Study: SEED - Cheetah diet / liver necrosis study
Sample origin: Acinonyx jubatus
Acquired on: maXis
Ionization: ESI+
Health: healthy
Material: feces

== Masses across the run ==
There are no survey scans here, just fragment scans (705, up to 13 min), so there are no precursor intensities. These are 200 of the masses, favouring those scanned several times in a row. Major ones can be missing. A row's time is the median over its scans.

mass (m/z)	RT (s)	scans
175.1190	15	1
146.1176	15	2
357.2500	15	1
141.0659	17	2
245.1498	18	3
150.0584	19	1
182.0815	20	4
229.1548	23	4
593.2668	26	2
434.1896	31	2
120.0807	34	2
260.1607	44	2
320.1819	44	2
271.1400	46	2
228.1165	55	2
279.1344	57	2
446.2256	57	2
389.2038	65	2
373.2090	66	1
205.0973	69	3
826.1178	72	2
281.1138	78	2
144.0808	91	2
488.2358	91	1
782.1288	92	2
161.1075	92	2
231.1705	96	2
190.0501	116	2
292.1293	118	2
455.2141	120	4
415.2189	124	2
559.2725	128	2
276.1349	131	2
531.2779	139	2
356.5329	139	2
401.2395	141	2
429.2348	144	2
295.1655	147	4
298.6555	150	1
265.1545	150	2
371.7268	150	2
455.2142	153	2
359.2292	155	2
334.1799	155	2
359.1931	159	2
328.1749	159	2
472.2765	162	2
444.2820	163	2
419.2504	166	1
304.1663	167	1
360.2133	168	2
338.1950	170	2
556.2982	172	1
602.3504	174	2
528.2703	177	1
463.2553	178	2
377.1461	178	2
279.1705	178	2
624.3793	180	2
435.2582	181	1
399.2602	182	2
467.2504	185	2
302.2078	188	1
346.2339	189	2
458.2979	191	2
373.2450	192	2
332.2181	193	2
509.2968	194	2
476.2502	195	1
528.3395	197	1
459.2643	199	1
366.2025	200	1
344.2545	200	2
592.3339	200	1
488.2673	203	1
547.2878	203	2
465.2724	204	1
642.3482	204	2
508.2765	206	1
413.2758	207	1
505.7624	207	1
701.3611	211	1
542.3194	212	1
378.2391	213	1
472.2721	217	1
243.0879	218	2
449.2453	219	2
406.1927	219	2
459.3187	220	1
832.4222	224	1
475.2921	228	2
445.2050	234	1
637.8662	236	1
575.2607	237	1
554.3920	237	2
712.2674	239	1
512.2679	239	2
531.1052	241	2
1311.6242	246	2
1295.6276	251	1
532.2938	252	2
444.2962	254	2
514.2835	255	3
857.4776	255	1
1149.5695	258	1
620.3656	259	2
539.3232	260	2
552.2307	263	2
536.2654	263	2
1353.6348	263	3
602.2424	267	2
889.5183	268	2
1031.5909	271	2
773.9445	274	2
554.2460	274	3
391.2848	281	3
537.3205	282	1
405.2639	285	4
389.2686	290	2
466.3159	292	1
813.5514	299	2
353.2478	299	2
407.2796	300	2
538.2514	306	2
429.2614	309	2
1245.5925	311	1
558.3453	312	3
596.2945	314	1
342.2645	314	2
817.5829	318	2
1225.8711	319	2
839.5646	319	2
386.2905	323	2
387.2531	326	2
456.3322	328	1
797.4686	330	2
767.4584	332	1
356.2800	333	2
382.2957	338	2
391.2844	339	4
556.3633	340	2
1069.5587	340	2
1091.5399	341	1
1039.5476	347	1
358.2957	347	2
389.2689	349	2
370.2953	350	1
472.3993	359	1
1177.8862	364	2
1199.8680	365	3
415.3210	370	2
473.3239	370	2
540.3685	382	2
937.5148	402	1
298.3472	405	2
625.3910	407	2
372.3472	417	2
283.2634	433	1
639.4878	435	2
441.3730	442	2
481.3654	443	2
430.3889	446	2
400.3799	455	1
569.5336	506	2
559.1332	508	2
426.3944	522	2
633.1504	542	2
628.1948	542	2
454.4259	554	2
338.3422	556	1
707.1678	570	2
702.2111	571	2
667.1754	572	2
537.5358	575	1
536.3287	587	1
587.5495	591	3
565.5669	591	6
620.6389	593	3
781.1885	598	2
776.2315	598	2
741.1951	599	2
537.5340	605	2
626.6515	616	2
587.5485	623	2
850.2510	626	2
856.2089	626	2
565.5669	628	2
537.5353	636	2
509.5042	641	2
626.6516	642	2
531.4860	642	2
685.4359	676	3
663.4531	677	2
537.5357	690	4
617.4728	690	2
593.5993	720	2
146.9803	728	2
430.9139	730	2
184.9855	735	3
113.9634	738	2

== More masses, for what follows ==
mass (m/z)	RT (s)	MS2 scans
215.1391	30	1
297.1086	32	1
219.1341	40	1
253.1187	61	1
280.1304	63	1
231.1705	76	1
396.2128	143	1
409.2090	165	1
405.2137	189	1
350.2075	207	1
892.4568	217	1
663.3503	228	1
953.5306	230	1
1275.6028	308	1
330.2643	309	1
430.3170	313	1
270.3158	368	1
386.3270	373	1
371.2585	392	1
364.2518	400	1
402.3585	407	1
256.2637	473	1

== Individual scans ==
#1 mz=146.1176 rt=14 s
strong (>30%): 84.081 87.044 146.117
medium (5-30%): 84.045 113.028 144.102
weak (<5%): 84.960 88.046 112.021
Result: Precursor loses C3H9N to 87.044. [M]+ of C7H16NO2; best candidate, uncertain: Acetylcholine, CC(=O)OCC[N+](C)(C)C.
Chance of each structure for C7H16NO2 [M]+:
Acetylcholine, CC(=O)OCC[N+](C)(C)C: 0.56
Deoxycarnitine, C[N+](C)(C)CCCC(=O)O: 0.09
none of these: 0.35

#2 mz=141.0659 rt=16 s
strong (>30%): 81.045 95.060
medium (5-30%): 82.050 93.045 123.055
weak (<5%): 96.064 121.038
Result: Precursor loses H2O to 123.055, CH2O2 to 95.060, C2H4O2 to 81.045. Fragments: 123.055 C6H7N2O+, 95.060 C5H7N2+, 81.045 C4H5N2+. Likely imidazole propionate, O=C(O)CCc1c[nH]cn1 (C6H8N2O2, [M+H]+). Likely class: Azoles.
Chance of each structure for C6H8N2O2 [M+H]+:
imidazole propionate, O=C(O)CCc1c[nH]cn1: 0.71
none of these: 0.29

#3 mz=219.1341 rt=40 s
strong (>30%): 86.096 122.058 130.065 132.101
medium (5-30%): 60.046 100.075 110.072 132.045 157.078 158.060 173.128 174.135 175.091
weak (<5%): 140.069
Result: Precursor loses CH2O2 to 173.128. Fragments: 132.101 C6H14NO2+, 130.065 C9H8N+, 86.096 C5H12N+. Tentatively Serylleucine, CC(C)CC(NC(=O)C(N)CO)C(=O)O or a related isomer (C9H18N2O4, [M+H]+). Likely class: Carboxylic acids and derivatives.
Chance of each structure for C9H18N2O4 [M+H]+:
Serylleucine, CC(C)CC(NC(=O)C(N)CO)C(=O)O: 0.16
Ser-Ile, CCC(C)C(NC(=O)C(N)CO)C(=O)O: 0.04
none of these: 0.80

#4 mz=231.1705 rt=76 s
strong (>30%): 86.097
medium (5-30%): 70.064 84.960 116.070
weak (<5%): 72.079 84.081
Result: Peaks explained: 116.070 C5H10NO2+, 86.097 C5H12N+. Tentatively H-Ile-Val-OH, CCC(C)C(N)C(=O)NC(C(=O)O)C(C)C or a related isomer (C11H22N2O3, [M+H]+). Likely class: Carboxylic acids and derivatives.
Chance of each structure for C11H22N2O3 [M+H]+:
H-Ile-Val-OH, CCC(C)C(N)C(=O)NC(C(=O)O)C(C)C: 0.11
Leucylvaline, CC(C)CC(N)C(=O)NC(C(=O)O)C(C)C: 0.09
none of these: 0.80

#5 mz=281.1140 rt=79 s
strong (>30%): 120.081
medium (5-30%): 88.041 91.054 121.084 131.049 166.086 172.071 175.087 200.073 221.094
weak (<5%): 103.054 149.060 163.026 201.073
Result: Diagnostic: 120.081 phenylalanine immonium, 91.054 benzyl/tropylium. Asp-Phe, C13H16N2O5, [M+H]+, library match (level 2). SMILES NC(CC(=O)O)C(=O)NC(Cc1ccccc1)C(=O)O. Compound class: Organic acids and derivatives / Carboxylic acids and derivatives.

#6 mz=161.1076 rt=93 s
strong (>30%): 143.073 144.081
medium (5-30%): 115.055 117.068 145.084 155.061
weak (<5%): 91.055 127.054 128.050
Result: Precursor loses NH3 to 144.081. Likely Tryptamine, NCCc1c[nH]c2ccccc12 (C10H12N2, [M+H]+). Likely class: Indoles and derivatives.
Chance of each structure for C10H12N2 [M+H]+:
Tryptamine, NCCc1c[nH]c2ccccc12: 0.83
none of these: 0.17

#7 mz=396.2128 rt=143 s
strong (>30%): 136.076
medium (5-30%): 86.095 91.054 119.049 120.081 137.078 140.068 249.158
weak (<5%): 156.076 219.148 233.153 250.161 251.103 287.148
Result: Fragments: 136.076 C8H10NO+, 120.081 C8H10N+, 119.049 C8H7O+, 91.054 C7H7+. Tentatively Tyr-Leu-Thr, CC(C)CC(NC(=O)C(N)Cc1ccc(O)cc1)C(=O)NC(C(=O)O)C(C)O or a related isomer (C19H29N3O6, [M+H]+).

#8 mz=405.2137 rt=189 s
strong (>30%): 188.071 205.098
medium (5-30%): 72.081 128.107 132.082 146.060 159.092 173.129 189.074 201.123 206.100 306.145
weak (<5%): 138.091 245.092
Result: Assigned product ions: 205.098 C11H13N2O2+, 188.071 C11H10NO2+, 173.129 C8H17N2O2+. Likely CC(C)C(N)C(=O)NC(C(=O)NC(Cc1c[nH]c2ccccc12)C(=O)O)C(C)O or a close isomer (C20H28N4O5, [M+H]+). Likely class: Polypeptides.

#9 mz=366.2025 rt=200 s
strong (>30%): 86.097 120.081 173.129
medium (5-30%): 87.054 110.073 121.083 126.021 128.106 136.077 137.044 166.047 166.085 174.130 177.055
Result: Fragments: 177.055 C10H9O3+, 173.129 C8H17N2O2+, 120.081 C8H10N+, 86.097 C5H12N+. Tentatively Ser-Leu-Phe, CC(C)CC(NC(=O)C(N)CO)C(=O)NC(Cc1ccccc1)C(=O)O or a related isomer (C18H27N3O5, [M+H]+). Likely class: Polypeptides.
Chance of each structure for C18H27N3O5 [M+H]+:
Ser-Leu-Phe, CC(C)CC(NC(=O)C(N)CO)C(=O)NC(Cc1ccccc1)C(=O)O: 0.26
Ser-Ile-Phe, CCC(C)C(NC(=O)C(N)CO)C(=O)NC(Cc1ccccc1)C(=O)O: 0.07
none of these: 0.67

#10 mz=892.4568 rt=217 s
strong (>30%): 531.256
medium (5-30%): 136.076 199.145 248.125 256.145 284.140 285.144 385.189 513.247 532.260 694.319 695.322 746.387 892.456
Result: Peaks explained: 694.319 C34H44N7O9+, 385.189 C21H21N8+, 284.140 C16H18N3O2+. Likely CC(C)C(N)C(=O)NC(C(=O)NC(Cc1ccc(O)cc1)C(=O)N1CCCC1C(=O)NC(Cc1c[nH]c2ccccc12)C(=O)NC(C(=O)NC(CCC(N)=O)C(=O)O)C(C)O)C(C)C or a close isomer (C44H61N9O11, [M+H]+). Likely class: Polypeptides.

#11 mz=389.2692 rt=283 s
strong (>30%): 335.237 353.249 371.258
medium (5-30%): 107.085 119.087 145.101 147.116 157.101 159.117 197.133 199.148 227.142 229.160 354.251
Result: Assigned product ions: 371.258 C24H35O3+, 353.249 C24H33O2+, 335.237 C24H31O+, 199.148 C15H19+, 159.117 C12H15+, 145.101 C11H13+. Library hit: 3alpha,6beta,7beta,12alpha-Tetrahydroxy-5beta-cholan-24-oic Acid; C24H40O6; [M+H-2H2O]+; C1CC2C3C(O)C(O)C4CC(O)CCC4(C)C3CC(O)C2(C)C1C(C)CCC(=O)O. Belongs to Lipids and lipid-like molecules > Steroids and steroid derivatives.

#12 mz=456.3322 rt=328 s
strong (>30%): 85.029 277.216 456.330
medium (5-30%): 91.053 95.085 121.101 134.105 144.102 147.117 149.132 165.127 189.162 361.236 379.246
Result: Peaks explained: 277.216 C18H29O2+, 85.029 C4H5O2+. acylcarnitine; CAR 18:2;O2; C25H45NO6; [M+H]+.

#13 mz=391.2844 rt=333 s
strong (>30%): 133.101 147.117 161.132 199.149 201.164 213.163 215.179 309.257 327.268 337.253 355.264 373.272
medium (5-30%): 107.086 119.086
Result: Assigned product ions: 355.264 C24H35O2+, 327.268 C23H35O+, 215.179 C16H23+. [M+H]+ of 12-Ketolithocholic acid (C24H38O4); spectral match. CC(CCC(=O)O)C1CCC2C3CCC4CC(O)CCC4(C)C3CC(=O)C12C. Compound class: Steroids and steroid derivatives.

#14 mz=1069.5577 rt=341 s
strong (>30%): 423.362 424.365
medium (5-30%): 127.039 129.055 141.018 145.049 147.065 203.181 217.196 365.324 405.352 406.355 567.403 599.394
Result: Assigned product ions: 423.362 C30H47O+, 145.049 C6H9O4+. Likely Soyasaponin bg, CC1=C(O)C(=O)CC(OC2CC(C)(C)CC3C4=CCC5C6(C)CCC(OC7OC(C(=O)O)C(O)C(O)C7OC7OC(CO)C(O)C(O)C7OC7OC(C)C(O)C(O)C7O)C(C)(CO)C6CCC5(C)C4(C)CCC23C)O1 or a close isomer (C54H84O21, [M+H]+).

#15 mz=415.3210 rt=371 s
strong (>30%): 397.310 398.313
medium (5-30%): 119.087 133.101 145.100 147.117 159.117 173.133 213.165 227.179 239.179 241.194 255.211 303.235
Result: Fragments: 397.310 C27H41O2+, 159.117 C12H15+. Neutral formula C27H46O5 ([M+H-2H2O]+); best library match trihydroxycholestanoic acid, SMILES CC(CCCC(C)C1CCC2C3C(O)CC4CC(O)CCC4(C)C3CC(O)C12C)C(=O)O. Belongs to Steroids and steroid derivatives.

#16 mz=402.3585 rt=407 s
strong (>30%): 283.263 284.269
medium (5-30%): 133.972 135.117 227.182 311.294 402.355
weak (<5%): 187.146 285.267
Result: Fragment formulas: 311.294 C20H39O2+, 283.263 C18H35O2+, 135.117 C10H15+. Tentatively 2-hexadecanoyloxyethyl-bis(2-hydroxyethyl)-methylazanium, CCCCCCCCCCCCCCCC(=O)OCC[N+](C)(CCO)CCO or a related isomer (C23H48NO4, [M]+).

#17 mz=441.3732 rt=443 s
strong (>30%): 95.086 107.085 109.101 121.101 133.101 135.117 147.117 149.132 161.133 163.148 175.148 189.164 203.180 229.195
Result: Neutral formula C30H48O2 ([M+H]+); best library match Soyaspongenol C, SMILES C1(C)(CO)C(O)CCC2(C)C1CCC1(C)C2CC=C2C3CC(C)(C)C=CC3(C)CCC21C. (Lipids and lipid-like molecules > Prenol lipids)

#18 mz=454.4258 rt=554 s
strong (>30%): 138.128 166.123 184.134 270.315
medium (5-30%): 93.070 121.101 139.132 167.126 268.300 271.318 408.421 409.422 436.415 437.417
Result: Precursor loses H2O to 436.415, CH2O2 to 408.421. Fragments: 270.315 C18H40N+, 138.128 C9H16N+. Tentatively 10-(octadecylamino)-10-oxodecanoic acid, CCCCCCCCCCCCCCCCCCNC(=O)CCCCCCCCC(=O)O or a related isomer (C28H55NO3, [M+H]+). Likely class: Fatty Acyls.

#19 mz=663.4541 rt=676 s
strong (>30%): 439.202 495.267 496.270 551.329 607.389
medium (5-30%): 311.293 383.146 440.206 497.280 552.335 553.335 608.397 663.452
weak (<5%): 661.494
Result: Peaks explained: 607.389 C38H56O4P+, 551.329 C34H48O4P+, 495.267 C30H40O4P+. Level 2: Tris(2,4-di-tert-butylphenyl)phosphate | C42H63O4P | [M+H]+ | CC(C)(C)c1ccc(OP(=O)(Oc2ccc(C(C)(C)C)cc2C(C)(C)C)Oc2ccc(C(C)(C)C)cc2C(C)(C)C)c(C(C)(C)C)c1. Belongs to Organic phosphoric acids and derivatives.

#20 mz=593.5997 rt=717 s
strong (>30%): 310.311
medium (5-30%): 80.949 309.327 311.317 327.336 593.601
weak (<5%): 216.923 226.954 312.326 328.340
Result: Assigned ions: 310.311 C20H40NO+, 309.327 C20H41N2+. Likely CCCCCCCCCCCCCCCCCC(=O)NCCNC(=O)CCCCCCCCCCCCCCCCC or a close isomer (C38H76N2O2, [M+H]+). Likely class: Fatty Acyls.

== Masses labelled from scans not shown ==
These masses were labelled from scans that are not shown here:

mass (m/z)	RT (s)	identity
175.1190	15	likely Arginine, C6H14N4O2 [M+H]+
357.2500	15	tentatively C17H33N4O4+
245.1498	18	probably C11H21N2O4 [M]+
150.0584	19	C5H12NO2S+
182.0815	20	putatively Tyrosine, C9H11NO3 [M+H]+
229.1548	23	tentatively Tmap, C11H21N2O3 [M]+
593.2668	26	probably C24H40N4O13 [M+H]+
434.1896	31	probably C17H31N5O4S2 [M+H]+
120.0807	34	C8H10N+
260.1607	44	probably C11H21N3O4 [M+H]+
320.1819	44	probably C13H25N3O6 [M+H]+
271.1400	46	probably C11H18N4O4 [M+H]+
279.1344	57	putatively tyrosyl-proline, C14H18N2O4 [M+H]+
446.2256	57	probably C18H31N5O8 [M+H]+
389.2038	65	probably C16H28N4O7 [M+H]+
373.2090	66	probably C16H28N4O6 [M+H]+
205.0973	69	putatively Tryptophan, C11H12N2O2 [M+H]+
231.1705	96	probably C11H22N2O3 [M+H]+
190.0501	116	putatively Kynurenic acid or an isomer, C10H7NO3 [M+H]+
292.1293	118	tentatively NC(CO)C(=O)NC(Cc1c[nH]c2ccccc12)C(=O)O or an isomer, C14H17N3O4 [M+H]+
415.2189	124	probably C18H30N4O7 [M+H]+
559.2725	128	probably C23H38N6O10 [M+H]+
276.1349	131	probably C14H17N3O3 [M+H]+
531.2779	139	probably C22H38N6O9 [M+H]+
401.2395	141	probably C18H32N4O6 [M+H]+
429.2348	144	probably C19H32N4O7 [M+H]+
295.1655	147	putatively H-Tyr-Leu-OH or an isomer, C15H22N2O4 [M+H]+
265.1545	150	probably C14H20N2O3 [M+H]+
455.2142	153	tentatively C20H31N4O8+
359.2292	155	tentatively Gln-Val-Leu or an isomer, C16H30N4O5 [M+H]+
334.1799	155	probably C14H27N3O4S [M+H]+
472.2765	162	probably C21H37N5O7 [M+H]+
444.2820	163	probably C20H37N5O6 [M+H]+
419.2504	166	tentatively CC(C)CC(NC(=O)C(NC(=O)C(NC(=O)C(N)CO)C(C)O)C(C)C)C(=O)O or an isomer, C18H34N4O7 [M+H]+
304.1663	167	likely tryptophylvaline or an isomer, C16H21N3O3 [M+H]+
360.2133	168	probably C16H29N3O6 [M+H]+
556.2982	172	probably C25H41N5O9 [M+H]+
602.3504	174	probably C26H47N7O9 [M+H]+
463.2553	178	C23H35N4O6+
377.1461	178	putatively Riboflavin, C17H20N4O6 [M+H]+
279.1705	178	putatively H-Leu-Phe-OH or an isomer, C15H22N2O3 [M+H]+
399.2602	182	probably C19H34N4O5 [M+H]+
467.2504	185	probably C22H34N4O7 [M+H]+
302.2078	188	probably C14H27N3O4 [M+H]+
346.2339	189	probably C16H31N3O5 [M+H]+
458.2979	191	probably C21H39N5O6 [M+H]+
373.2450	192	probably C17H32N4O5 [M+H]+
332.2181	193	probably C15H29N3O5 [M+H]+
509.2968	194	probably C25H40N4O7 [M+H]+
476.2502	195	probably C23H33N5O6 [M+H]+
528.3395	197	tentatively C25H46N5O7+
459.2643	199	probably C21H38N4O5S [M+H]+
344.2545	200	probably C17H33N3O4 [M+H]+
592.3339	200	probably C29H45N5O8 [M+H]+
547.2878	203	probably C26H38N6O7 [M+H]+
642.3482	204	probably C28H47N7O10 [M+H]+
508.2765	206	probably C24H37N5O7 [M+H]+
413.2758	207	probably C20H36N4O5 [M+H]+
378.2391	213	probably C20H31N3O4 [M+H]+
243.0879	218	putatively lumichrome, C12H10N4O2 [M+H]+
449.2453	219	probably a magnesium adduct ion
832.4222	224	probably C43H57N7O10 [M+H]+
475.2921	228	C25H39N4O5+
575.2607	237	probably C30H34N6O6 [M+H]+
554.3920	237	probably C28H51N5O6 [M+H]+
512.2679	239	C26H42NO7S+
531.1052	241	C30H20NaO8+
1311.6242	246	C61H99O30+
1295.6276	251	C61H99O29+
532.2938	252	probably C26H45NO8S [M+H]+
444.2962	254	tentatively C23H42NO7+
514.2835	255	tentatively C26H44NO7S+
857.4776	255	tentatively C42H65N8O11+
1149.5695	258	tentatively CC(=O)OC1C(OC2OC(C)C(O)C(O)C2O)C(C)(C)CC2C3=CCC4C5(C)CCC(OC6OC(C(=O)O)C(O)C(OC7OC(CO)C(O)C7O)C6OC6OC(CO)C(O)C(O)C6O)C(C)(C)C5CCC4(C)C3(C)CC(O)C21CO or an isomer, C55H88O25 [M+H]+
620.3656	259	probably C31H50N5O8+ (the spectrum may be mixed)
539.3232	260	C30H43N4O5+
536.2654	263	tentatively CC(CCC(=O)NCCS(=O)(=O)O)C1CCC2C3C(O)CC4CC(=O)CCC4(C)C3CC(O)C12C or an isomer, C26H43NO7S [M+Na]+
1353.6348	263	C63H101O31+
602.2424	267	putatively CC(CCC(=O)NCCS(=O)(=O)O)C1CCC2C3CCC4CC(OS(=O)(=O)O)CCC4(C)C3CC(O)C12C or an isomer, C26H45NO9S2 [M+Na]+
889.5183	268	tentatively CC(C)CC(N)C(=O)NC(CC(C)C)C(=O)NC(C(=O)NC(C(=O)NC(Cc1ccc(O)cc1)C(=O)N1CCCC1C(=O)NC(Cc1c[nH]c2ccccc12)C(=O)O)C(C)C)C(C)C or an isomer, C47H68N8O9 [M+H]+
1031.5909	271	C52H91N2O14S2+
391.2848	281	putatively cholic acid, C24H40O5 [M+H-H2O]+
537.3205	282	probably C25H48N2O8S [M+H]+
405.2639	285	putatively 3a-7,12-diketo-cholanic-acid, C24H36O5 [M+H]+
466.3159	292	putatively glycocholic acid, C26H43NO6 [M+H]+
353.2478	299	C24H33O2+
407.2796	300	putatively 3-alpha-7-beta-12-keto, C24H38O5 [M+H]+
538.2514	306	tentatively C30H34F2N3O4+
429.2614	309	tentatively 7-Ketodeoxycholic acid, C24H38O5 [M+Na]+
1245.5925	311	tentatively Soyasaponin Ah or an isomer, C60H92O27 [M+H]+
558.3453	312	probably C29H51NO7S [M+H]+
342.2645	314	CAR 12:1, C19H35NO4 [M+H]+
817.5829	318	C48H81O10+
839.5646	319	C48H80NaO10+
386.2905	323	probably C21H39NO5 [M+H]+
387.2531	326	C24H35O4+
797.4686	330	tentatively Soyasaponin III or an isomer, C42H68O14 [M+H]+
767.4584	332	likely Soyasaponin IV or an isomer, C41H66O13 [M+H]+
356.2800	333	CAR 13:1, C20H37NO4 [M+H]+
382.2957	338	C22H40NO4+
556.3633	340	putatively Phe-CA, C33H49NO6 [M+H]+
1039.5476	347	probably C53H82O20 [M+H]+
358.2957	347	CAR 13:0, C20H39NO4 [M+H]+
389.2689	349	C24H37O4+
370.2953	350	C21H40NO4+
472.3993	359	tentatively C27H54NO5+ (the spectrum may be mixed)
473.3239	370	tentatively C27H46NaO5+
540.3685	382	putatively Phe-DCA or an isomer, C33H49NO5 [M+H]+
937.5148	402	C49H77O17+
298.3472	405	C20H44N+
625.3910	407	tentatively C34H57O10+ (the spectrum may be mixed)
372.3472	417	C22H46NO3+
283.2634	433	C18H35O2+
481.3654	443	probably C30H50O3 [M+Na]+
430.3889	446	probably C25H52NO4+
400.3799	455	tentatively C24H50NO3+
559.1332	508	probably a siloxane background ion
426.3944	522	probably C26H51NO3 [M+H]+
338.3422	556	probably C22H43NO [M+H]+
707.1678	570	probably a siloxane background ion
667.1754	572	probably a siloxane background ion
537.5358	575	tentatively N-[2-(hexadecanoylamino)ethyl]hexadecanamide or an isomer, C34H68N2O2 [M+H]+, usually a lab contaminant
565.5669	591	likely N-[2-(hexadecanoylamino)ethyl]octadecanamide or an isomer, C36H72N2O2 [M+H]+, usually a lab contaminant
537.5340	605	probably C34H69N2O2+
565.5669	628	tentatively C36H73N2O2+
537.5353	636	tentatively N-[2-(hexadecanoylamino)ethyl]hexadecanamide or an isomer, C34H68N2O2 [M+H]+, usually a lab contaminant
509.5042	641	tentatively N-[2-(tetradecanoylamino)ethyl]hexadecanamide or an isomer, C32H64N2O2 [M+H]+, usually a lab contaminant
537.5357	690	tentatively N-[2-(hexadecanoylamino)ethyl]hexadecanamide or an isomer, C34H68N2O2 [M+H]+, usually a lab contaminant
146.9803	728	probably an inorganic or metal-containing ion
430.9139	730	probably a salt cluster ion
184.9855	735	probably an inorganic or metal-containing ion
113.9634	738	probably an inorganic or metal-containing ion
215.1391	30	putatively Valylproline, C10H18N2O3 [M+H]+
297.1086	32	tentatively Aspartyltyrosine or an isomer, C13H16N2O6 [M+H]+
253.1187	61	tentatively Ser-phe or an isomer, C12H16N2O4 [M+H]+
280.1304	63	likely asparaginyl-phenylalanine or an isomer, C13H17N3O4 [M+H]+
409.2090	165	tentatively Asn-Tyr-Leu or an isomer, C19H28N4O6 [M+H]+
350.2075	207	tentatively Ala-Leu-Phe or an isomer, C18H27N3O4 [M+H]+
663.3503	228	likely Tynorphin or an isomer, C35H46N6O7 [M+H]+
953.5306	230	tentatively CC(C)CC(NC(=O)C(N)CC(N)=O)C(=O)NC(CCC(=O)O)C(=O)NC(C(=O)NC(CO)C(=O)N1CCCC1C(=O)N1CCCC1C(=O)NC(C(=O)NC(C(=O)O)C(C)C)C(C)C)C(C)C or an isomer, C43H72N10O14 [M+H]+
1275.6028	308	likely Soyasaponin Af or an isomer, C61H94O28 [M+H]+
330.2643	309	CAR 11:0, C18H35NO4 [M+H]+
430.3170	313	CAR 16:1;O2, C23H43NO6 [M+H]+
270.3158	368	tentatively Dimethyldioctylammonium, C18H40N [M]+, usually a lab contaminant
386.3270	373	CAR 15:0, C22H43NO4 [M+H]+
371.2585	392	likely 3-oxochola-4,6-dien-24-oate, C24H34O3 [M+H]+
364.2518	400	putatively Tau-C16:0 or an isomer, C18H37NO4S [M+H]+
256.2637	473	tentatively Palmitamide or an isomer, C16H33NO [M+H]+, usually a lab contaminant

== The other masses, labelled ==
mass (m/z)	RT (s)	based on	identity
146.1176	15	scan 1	tentatively Acetylcholine, C7H16NO2 [M]+
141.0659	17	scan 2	likely imidazole propionate, C6H8N2O2 [M+H]+
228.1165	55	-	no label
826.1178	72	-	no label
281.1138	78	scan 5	putatively Asp-Phe, C13H16N2O5 [M+H]+
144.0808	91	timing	probably [M+H-NH3]+ of the molecule that gives 161.1075 (likely Tryptamine)
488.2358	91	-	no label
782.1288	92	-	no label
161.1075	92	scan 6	likely Tryptamine, C10H12N2 [M+H]+
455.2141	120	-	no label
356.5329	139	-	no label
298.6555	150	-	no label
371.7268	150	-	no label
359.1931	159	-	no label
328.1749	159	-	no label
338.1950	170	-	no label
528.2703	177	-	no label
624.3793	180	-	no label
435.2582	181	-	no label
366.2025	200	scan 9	tentatively Ser-Leu-Phe or an isomer, C18H27N3O5 [M+H]+
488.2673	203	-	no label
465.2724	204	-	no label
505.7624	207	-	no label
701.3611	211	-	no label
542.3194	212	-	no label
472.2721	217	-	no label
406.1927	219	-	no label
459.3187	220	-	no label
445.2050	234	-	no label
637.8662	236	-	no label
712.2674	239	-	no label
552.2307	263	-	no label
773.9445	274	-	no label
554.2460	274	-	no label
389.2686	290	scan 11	putatively 3alpha,6beta,7beta,12alpha-Tetrahydroxy-5beta-cholan-24-oic Acid, C24H40O6 [M+H-2H2O]+
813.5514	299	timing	probably [2M+H]+ of the molecule that gives 407.2796 (putatively 3-alpha-7-beta-12-keto)
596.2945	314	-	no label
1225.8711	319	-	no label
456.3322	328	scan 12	CAR 18:2;O2, C25H45NO6 [M+H]+
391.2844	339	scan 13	putatively 12-Ketolithocholic acid, C24H38O4 [M+H]+
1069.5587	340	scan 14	likely Soyasaponin bg or an isomer, C54H84O21 [M+H]+
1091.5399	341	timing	probably [M+Na]+ of the molecule that gives 1069.5587 (likely Soyasaponin bg or an isomer)
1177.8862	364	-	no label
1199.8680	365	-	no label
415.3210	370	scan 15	putatively trihydroxycholestanoic acid, C27H46O5 [M+H-2H2O]+
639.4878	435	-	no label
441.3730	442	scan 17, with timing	putatively Soyaspongenol C, C30H48O2 [M+H]+, though it may just be [M+H-H2O]+ of the molecule that gives 481.3654 (C30H50O3)
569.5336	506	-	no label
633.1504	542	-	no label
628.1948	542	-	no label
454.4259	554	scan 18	tentatively 10-(octadecylamino)-10-oxodecanoic acid or an isomer, C28H55NO3 [M+H]+, usually a lab contaminant
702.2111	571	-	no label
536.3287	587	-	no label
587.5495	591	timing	probably [M+Na]+ of the molecule that gives 565.5669 (likely N-[2-(hexadecanoylamino)ethyl]octadecanamide or an isomer), usually a lab contaminant
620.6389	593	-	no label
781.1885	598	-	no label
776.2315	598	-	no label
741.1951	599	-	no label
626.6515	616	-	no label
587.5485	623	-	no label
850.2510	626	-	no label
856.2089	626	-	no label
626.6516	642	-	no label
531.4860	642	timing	probably [M+Na]+ of the molecule that gives 509.5042 (C32H64N2O2), usually a lab contaminant
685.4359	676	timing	probably [M+Na]+ of the molecule that gives 663.4531 (putatively Tris(2,4-di-tert-butylphenyl)phosphate), usually a lab contaminant
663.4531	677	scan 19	putatively Tris(2,4-di-tert-butylphenyl)phosphate, C42H63O4P [M+H]+, usually a lab contaminant
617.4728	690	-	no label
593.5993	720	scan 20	likely CCCCCCCCCCCCCCCCCC(=O)NCCNC(=O)CCCCCCCCCCCCCCCCC or an isomer, C38H76N2O2 [M+H]+, usually a lab contaminant
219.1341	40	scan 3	tentatively Serylleucine or an isomer, C9H18N2O4 [M+H]+
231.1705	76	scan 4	tentatively H-Ile-Val-OH or an isomer, C11H22N2O3 [M+H]+
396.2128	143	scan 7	tentatively Tyr-Leu-Thr or an isomer, C19H29N3O6 [M+H]+
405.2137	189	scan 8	likely CC(C)C(N)C(=O)NC(C(=O)NC(Cc1c[nH]c2ccccc12)C(=O)O)C(C)O or an isomer, C20H28N4O5 [M+H]+
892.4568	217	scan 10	likely CC(C)C(N)C(=O)NC(C(=O)NC(Cc1ccc(O)cc1)C(=O)N1CCCC1C(=O)NC(Cc1c[nH]c2ccccc12)C(=O)NC(C(=O)NC(CCC(N)=O)C(=O)O)C(C)O)C(C)C or an isomer, C44H61N9O11 [M+H]+
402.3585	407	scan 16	tentatively 2-hexadecanoyloxyethyl-bis(2-hydroxyethyl)-methylazanium or an isomer, C23H48NO4 [M]+, usually a lab contaminant

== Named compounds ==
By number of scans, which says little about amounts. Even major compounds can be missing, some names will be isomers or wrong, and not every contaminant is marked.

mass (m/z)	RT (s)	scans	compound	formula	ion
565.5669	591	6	likely N-[2-(hexadecanoylamino)ethyl]octadecanamide or an isomer, usually a lab contaminant	C36H72N2O2	[M+H]+
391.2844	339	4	putatively 12-Ketolithocholic acid	C24H38O4	[M+H]+
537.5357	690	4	tentatively N-[2-(hexadecanoylamino)ethyl]hexadecanamide or an isomer, usually a lab contaminant	C34H68N2O2	[M+H]+
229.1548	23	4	tentatively Tmap	C11H21N2O3	[M]+
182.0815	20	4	putatively Tyrosine	C9H11NO3	[M+H]+
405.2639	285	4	putatively 3a-7,12-diketo-cholanic-acid	C24H36O5	[M+H]+
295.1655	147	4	putatively H-Tyr-Leu-OH or an isomer	C15H22N2O4	[M+H]+
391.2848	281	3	putatively cholic acid	C24H40O5	[M+H-H2O]+
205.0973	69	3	putatively Tryptophan	C11H12N2O2	[M+H]+
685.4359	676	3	putatively Tris(2,4-di-tert-butylphenyl)phosphate, usually a lab contaminant	C42H63O4P	probably [M+Na]+
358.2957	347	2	CAR 13:0	C20H39NO4	[M+H]+
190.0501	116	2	putatively Kynurenic acid or an isomer	C10H7NO3	[M+H]+
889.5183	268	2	tentatively CC(C)CC(N)C(=O)NC(CC(C)C)C(=O)NC(C(=O)NC(C(=O)NC(Cc1ccc(O)cc1)C(=O)N1CCCC1C(=O)NC(Cc1c[nH]c2ccccc12)C(=O)O)C(C)C)C(C)C or an isomer	C47H68N8O9	[M+H]+
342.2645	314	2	CAR 12:1	C19H35NO4	[M+H]+
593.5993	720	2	likely CCCCCCCCCCCCCCCCCC(=O)NCCNC(=O)CCCCCCCCCCCCCCCCC or an isomer, usually a lab contaminant	C38H76N2O2	[M+H]+
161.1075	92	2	likely Tryptamine	C10H12N2	[M+H]+
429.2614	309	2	tentatively 7-Ketodeoxycholic acid	C24H38O5	[M+Na]+
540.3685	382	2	putatively Phe-DCA or an isomer	C33H49NO5	[M+H]+
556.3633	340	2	putatively Phe-CA	C33H49NO6	[M+H]+
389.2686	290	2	putatively 3alpha,6beta,7beta,12alpha-Tetrahydroxy-5beta-cholan-24-oic Acid	C24H40O6	[M+H-2H2O]+
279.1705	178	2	putatively H-Leu-Phe-OH or an isomer	C15H22N2O3	[M+H]+
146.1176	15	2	tentatively Acetylcholine	C7H16NO2	[M]+
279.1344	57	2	putatively tyrosyl-proline	C14H18N2O4	[M+H]+
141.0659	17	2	likely imidazole propionate	C6H8N2O2	[M+H]+
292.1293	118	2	tentatively NC(CO)C(=O)NC(Cc1c[nH]c2ccccc12)C(=O)O or an isomer	C14H17N3O4	[M+H]+
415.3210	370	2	putatively trihydroxycholestanoic acid	C27H46O5	[M+H-2H2O]+
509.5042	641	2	tentatively N-[2-(tetradecanoylamino)ethyl]hexadecanamide or an isomer, usually a lab contaminant	C32H64N2O2	[M+H]+
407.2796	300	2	putatively 3-alpha-7-beta-12-keto	C24H38O5	[M+H]+
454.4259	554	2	tentatively 10-(octadecylamino)-10-oxodecanoic acid or an isomer, usually a lab contaminant	C28H55NO3	[M+H]+
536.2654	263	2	tentatively CC(CCC(=O)NCCS(=O)(=O)O)C1CCC2C3C(O)CC4CC(=O)CCC4(C)C3CC(O)C12C or an isomer	C26H43NO7S	[M+Na]+
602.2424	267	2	putatively CC(CCC(=O)NCCS(=O)(=O)O)C1CCC2C3CCC4CC(OS(=O)(=O)O)CCC4(C)C3CC(O)C12C or an isomer	C26H45NO9S2	[M+Na]+
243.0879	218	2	putatively lumichrome	C12H10N4O2	[M+H]+
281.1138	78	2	putatively Asp-Phe	C13H16N2O5	[M+H]+
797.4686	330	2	tentatively Soyasaponin III or an isomer	C42H68O14	[M+H]+
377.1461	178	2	putatively Riboflavin	C17H20N4O6	[M+H]+
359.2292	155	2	tentatively Gln-Val-Leu or an isomer	C16H30N4O5	[M+H]+
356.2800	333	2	CAR 13:1	C20H37NO4	[M+H]+
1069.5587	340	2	likely Soyasaponin bg or an isomer	C54H84O21	[M+H]+
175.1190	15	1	likely Arginine	C6H14N4O2	[M+H]+
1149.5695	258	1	tentatively CC(=O)OC1C(OC2OC(C)C(O)C(O)C2O)C(C)(C)CC2C3=CCC4C5(C)CCC(OC6OC(C(=O)O)C(O)C(OC7OC(CO)C(O)C7O)C6OC6OC(CO)C(O)C(O)C6O)C(C)(C)C5CCC4(C)C3(C)CC(O)C21CO or an isomer	C55H88O25	[M+H]+
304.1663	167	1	likely tryptophylvaline or an isomer	C16H21N3O3	[M+H]+
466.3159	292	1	putatively glycocholic acid	C26H43NO6	[M+H]+
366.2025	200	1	tentatively Ser-Leu-Phe or an isomer	C18H27N3O5	[M+H]+
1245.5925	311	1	tentatively Soyasaponin Ah or an isomer	C60H92O27	[M+H]+
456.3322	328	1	CAR 18:2;O2	C25H45NO6	[M+H]+
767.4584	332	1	likely Soyasaponin IV or an isomer	C41H66O13	[M+H]+
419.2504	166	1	tentatively CC(C)CC(NC(=O)C(NC(=O)C(NC(=O)C(N)CO)C(C)O)C(C)C)C(=O)O or an isomer	C18H34N4O7	[M+H]+
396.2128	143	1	tentatively Tyr-Leu-Thr or an isomer	C19H29N3O6	[M+H]+
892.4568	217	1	likely CC(C)C(N)C(=O)NC(C(=O)NC(Cc1ccc(O)cc1)C(=O)N1CCCC1C(=O)NC(Cc1c[nH]c2ccccc12)C(=O)NC(C(=O)NC(CCC(N)=O)C(=O)O)C(C)O)C(C)C or an isomer	C44H61N9O11	[M+H]+
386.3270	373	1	CAR 15:0	C22H43NO4	[M+H]+
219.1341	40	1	tentatively Serylleucine or an isomer	C9H18N2O4	[M+H]+
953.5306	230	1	tentatively CC(C)CC(NC(=O)C(N)CC(N)=O)C(=O)NC(CCC(=O)O)C(=O)NC(C(=O)NC(CO)C(=O)N1CCCC1C(=O)N1CCCC1C(=O)NC(C(=O)NC(C(=O)O)C(C)C)C(C)C)C(C)C or an isomer	C43H72N10O14	[M+H]+
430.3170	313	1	CAR 16:1;O2	C23H43NO6	[M+H]+
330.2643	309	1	CAR 11:0	C18H35NO4	[M+H]+
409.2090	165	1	tentatively Asn-Tyr-Leu or an isomer	C19H28N4O6	[M+H]+
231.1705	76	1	tentatively H-Ile-Val-OH or an isomer	C11H22N2O3	[M+H]+
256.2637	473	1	tentatively Palmitamide or an isomer, usually a lab contaminant	C16H33NO	[M+H]+
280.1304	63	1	likely asparaginyl-phenylalanine or an isomer	C13H17N3O4	[M+H]+
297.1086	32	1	tentatively Aspartyltyrosine or an isomer	C13H16N2O6	[M+H]+
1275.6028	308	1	likely Soyasaponin Af or an isomer	C61H94O28	[M+H]+
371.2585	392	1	likely 3-oxochola-4,6-dien-24-oate	C24H34O3	[M+H]+
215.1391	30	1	putatively Valylproline	C10H18N2O3	[M+H]+
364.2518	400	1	putatively Tau-C16:0 or an isomer	C18H37NO4S	[M+H]+
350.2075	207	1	tentatively Ala-Leu-Phe or an isomer	C18H27N3O4	[M+H]+
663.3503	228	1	likely Tynorphin or an isomer	C35H46N6O7	[M+H]+
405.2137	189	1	likely CC(C)C(N)C(=O)NC(C(=O)NC(Cc1c[nH]c2ccccc12)C(=O)O)C(C)O or an isomer	C20H28N4O5	[M+H]+
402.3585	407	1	tentatively 2-hexadecanoyloxyethyl-bis(2-hydroxyethyl)-methylazanium or an isomer, usually a lab contaminant	C23H48NO4	[M]+
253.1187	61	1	tentatively Ser-phe or an isomer	C12H16N2O4	[M+H]+
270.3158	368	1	tentatively Dimethyldioctylammonium, usually a lab contaminant	C18H40N	[M]+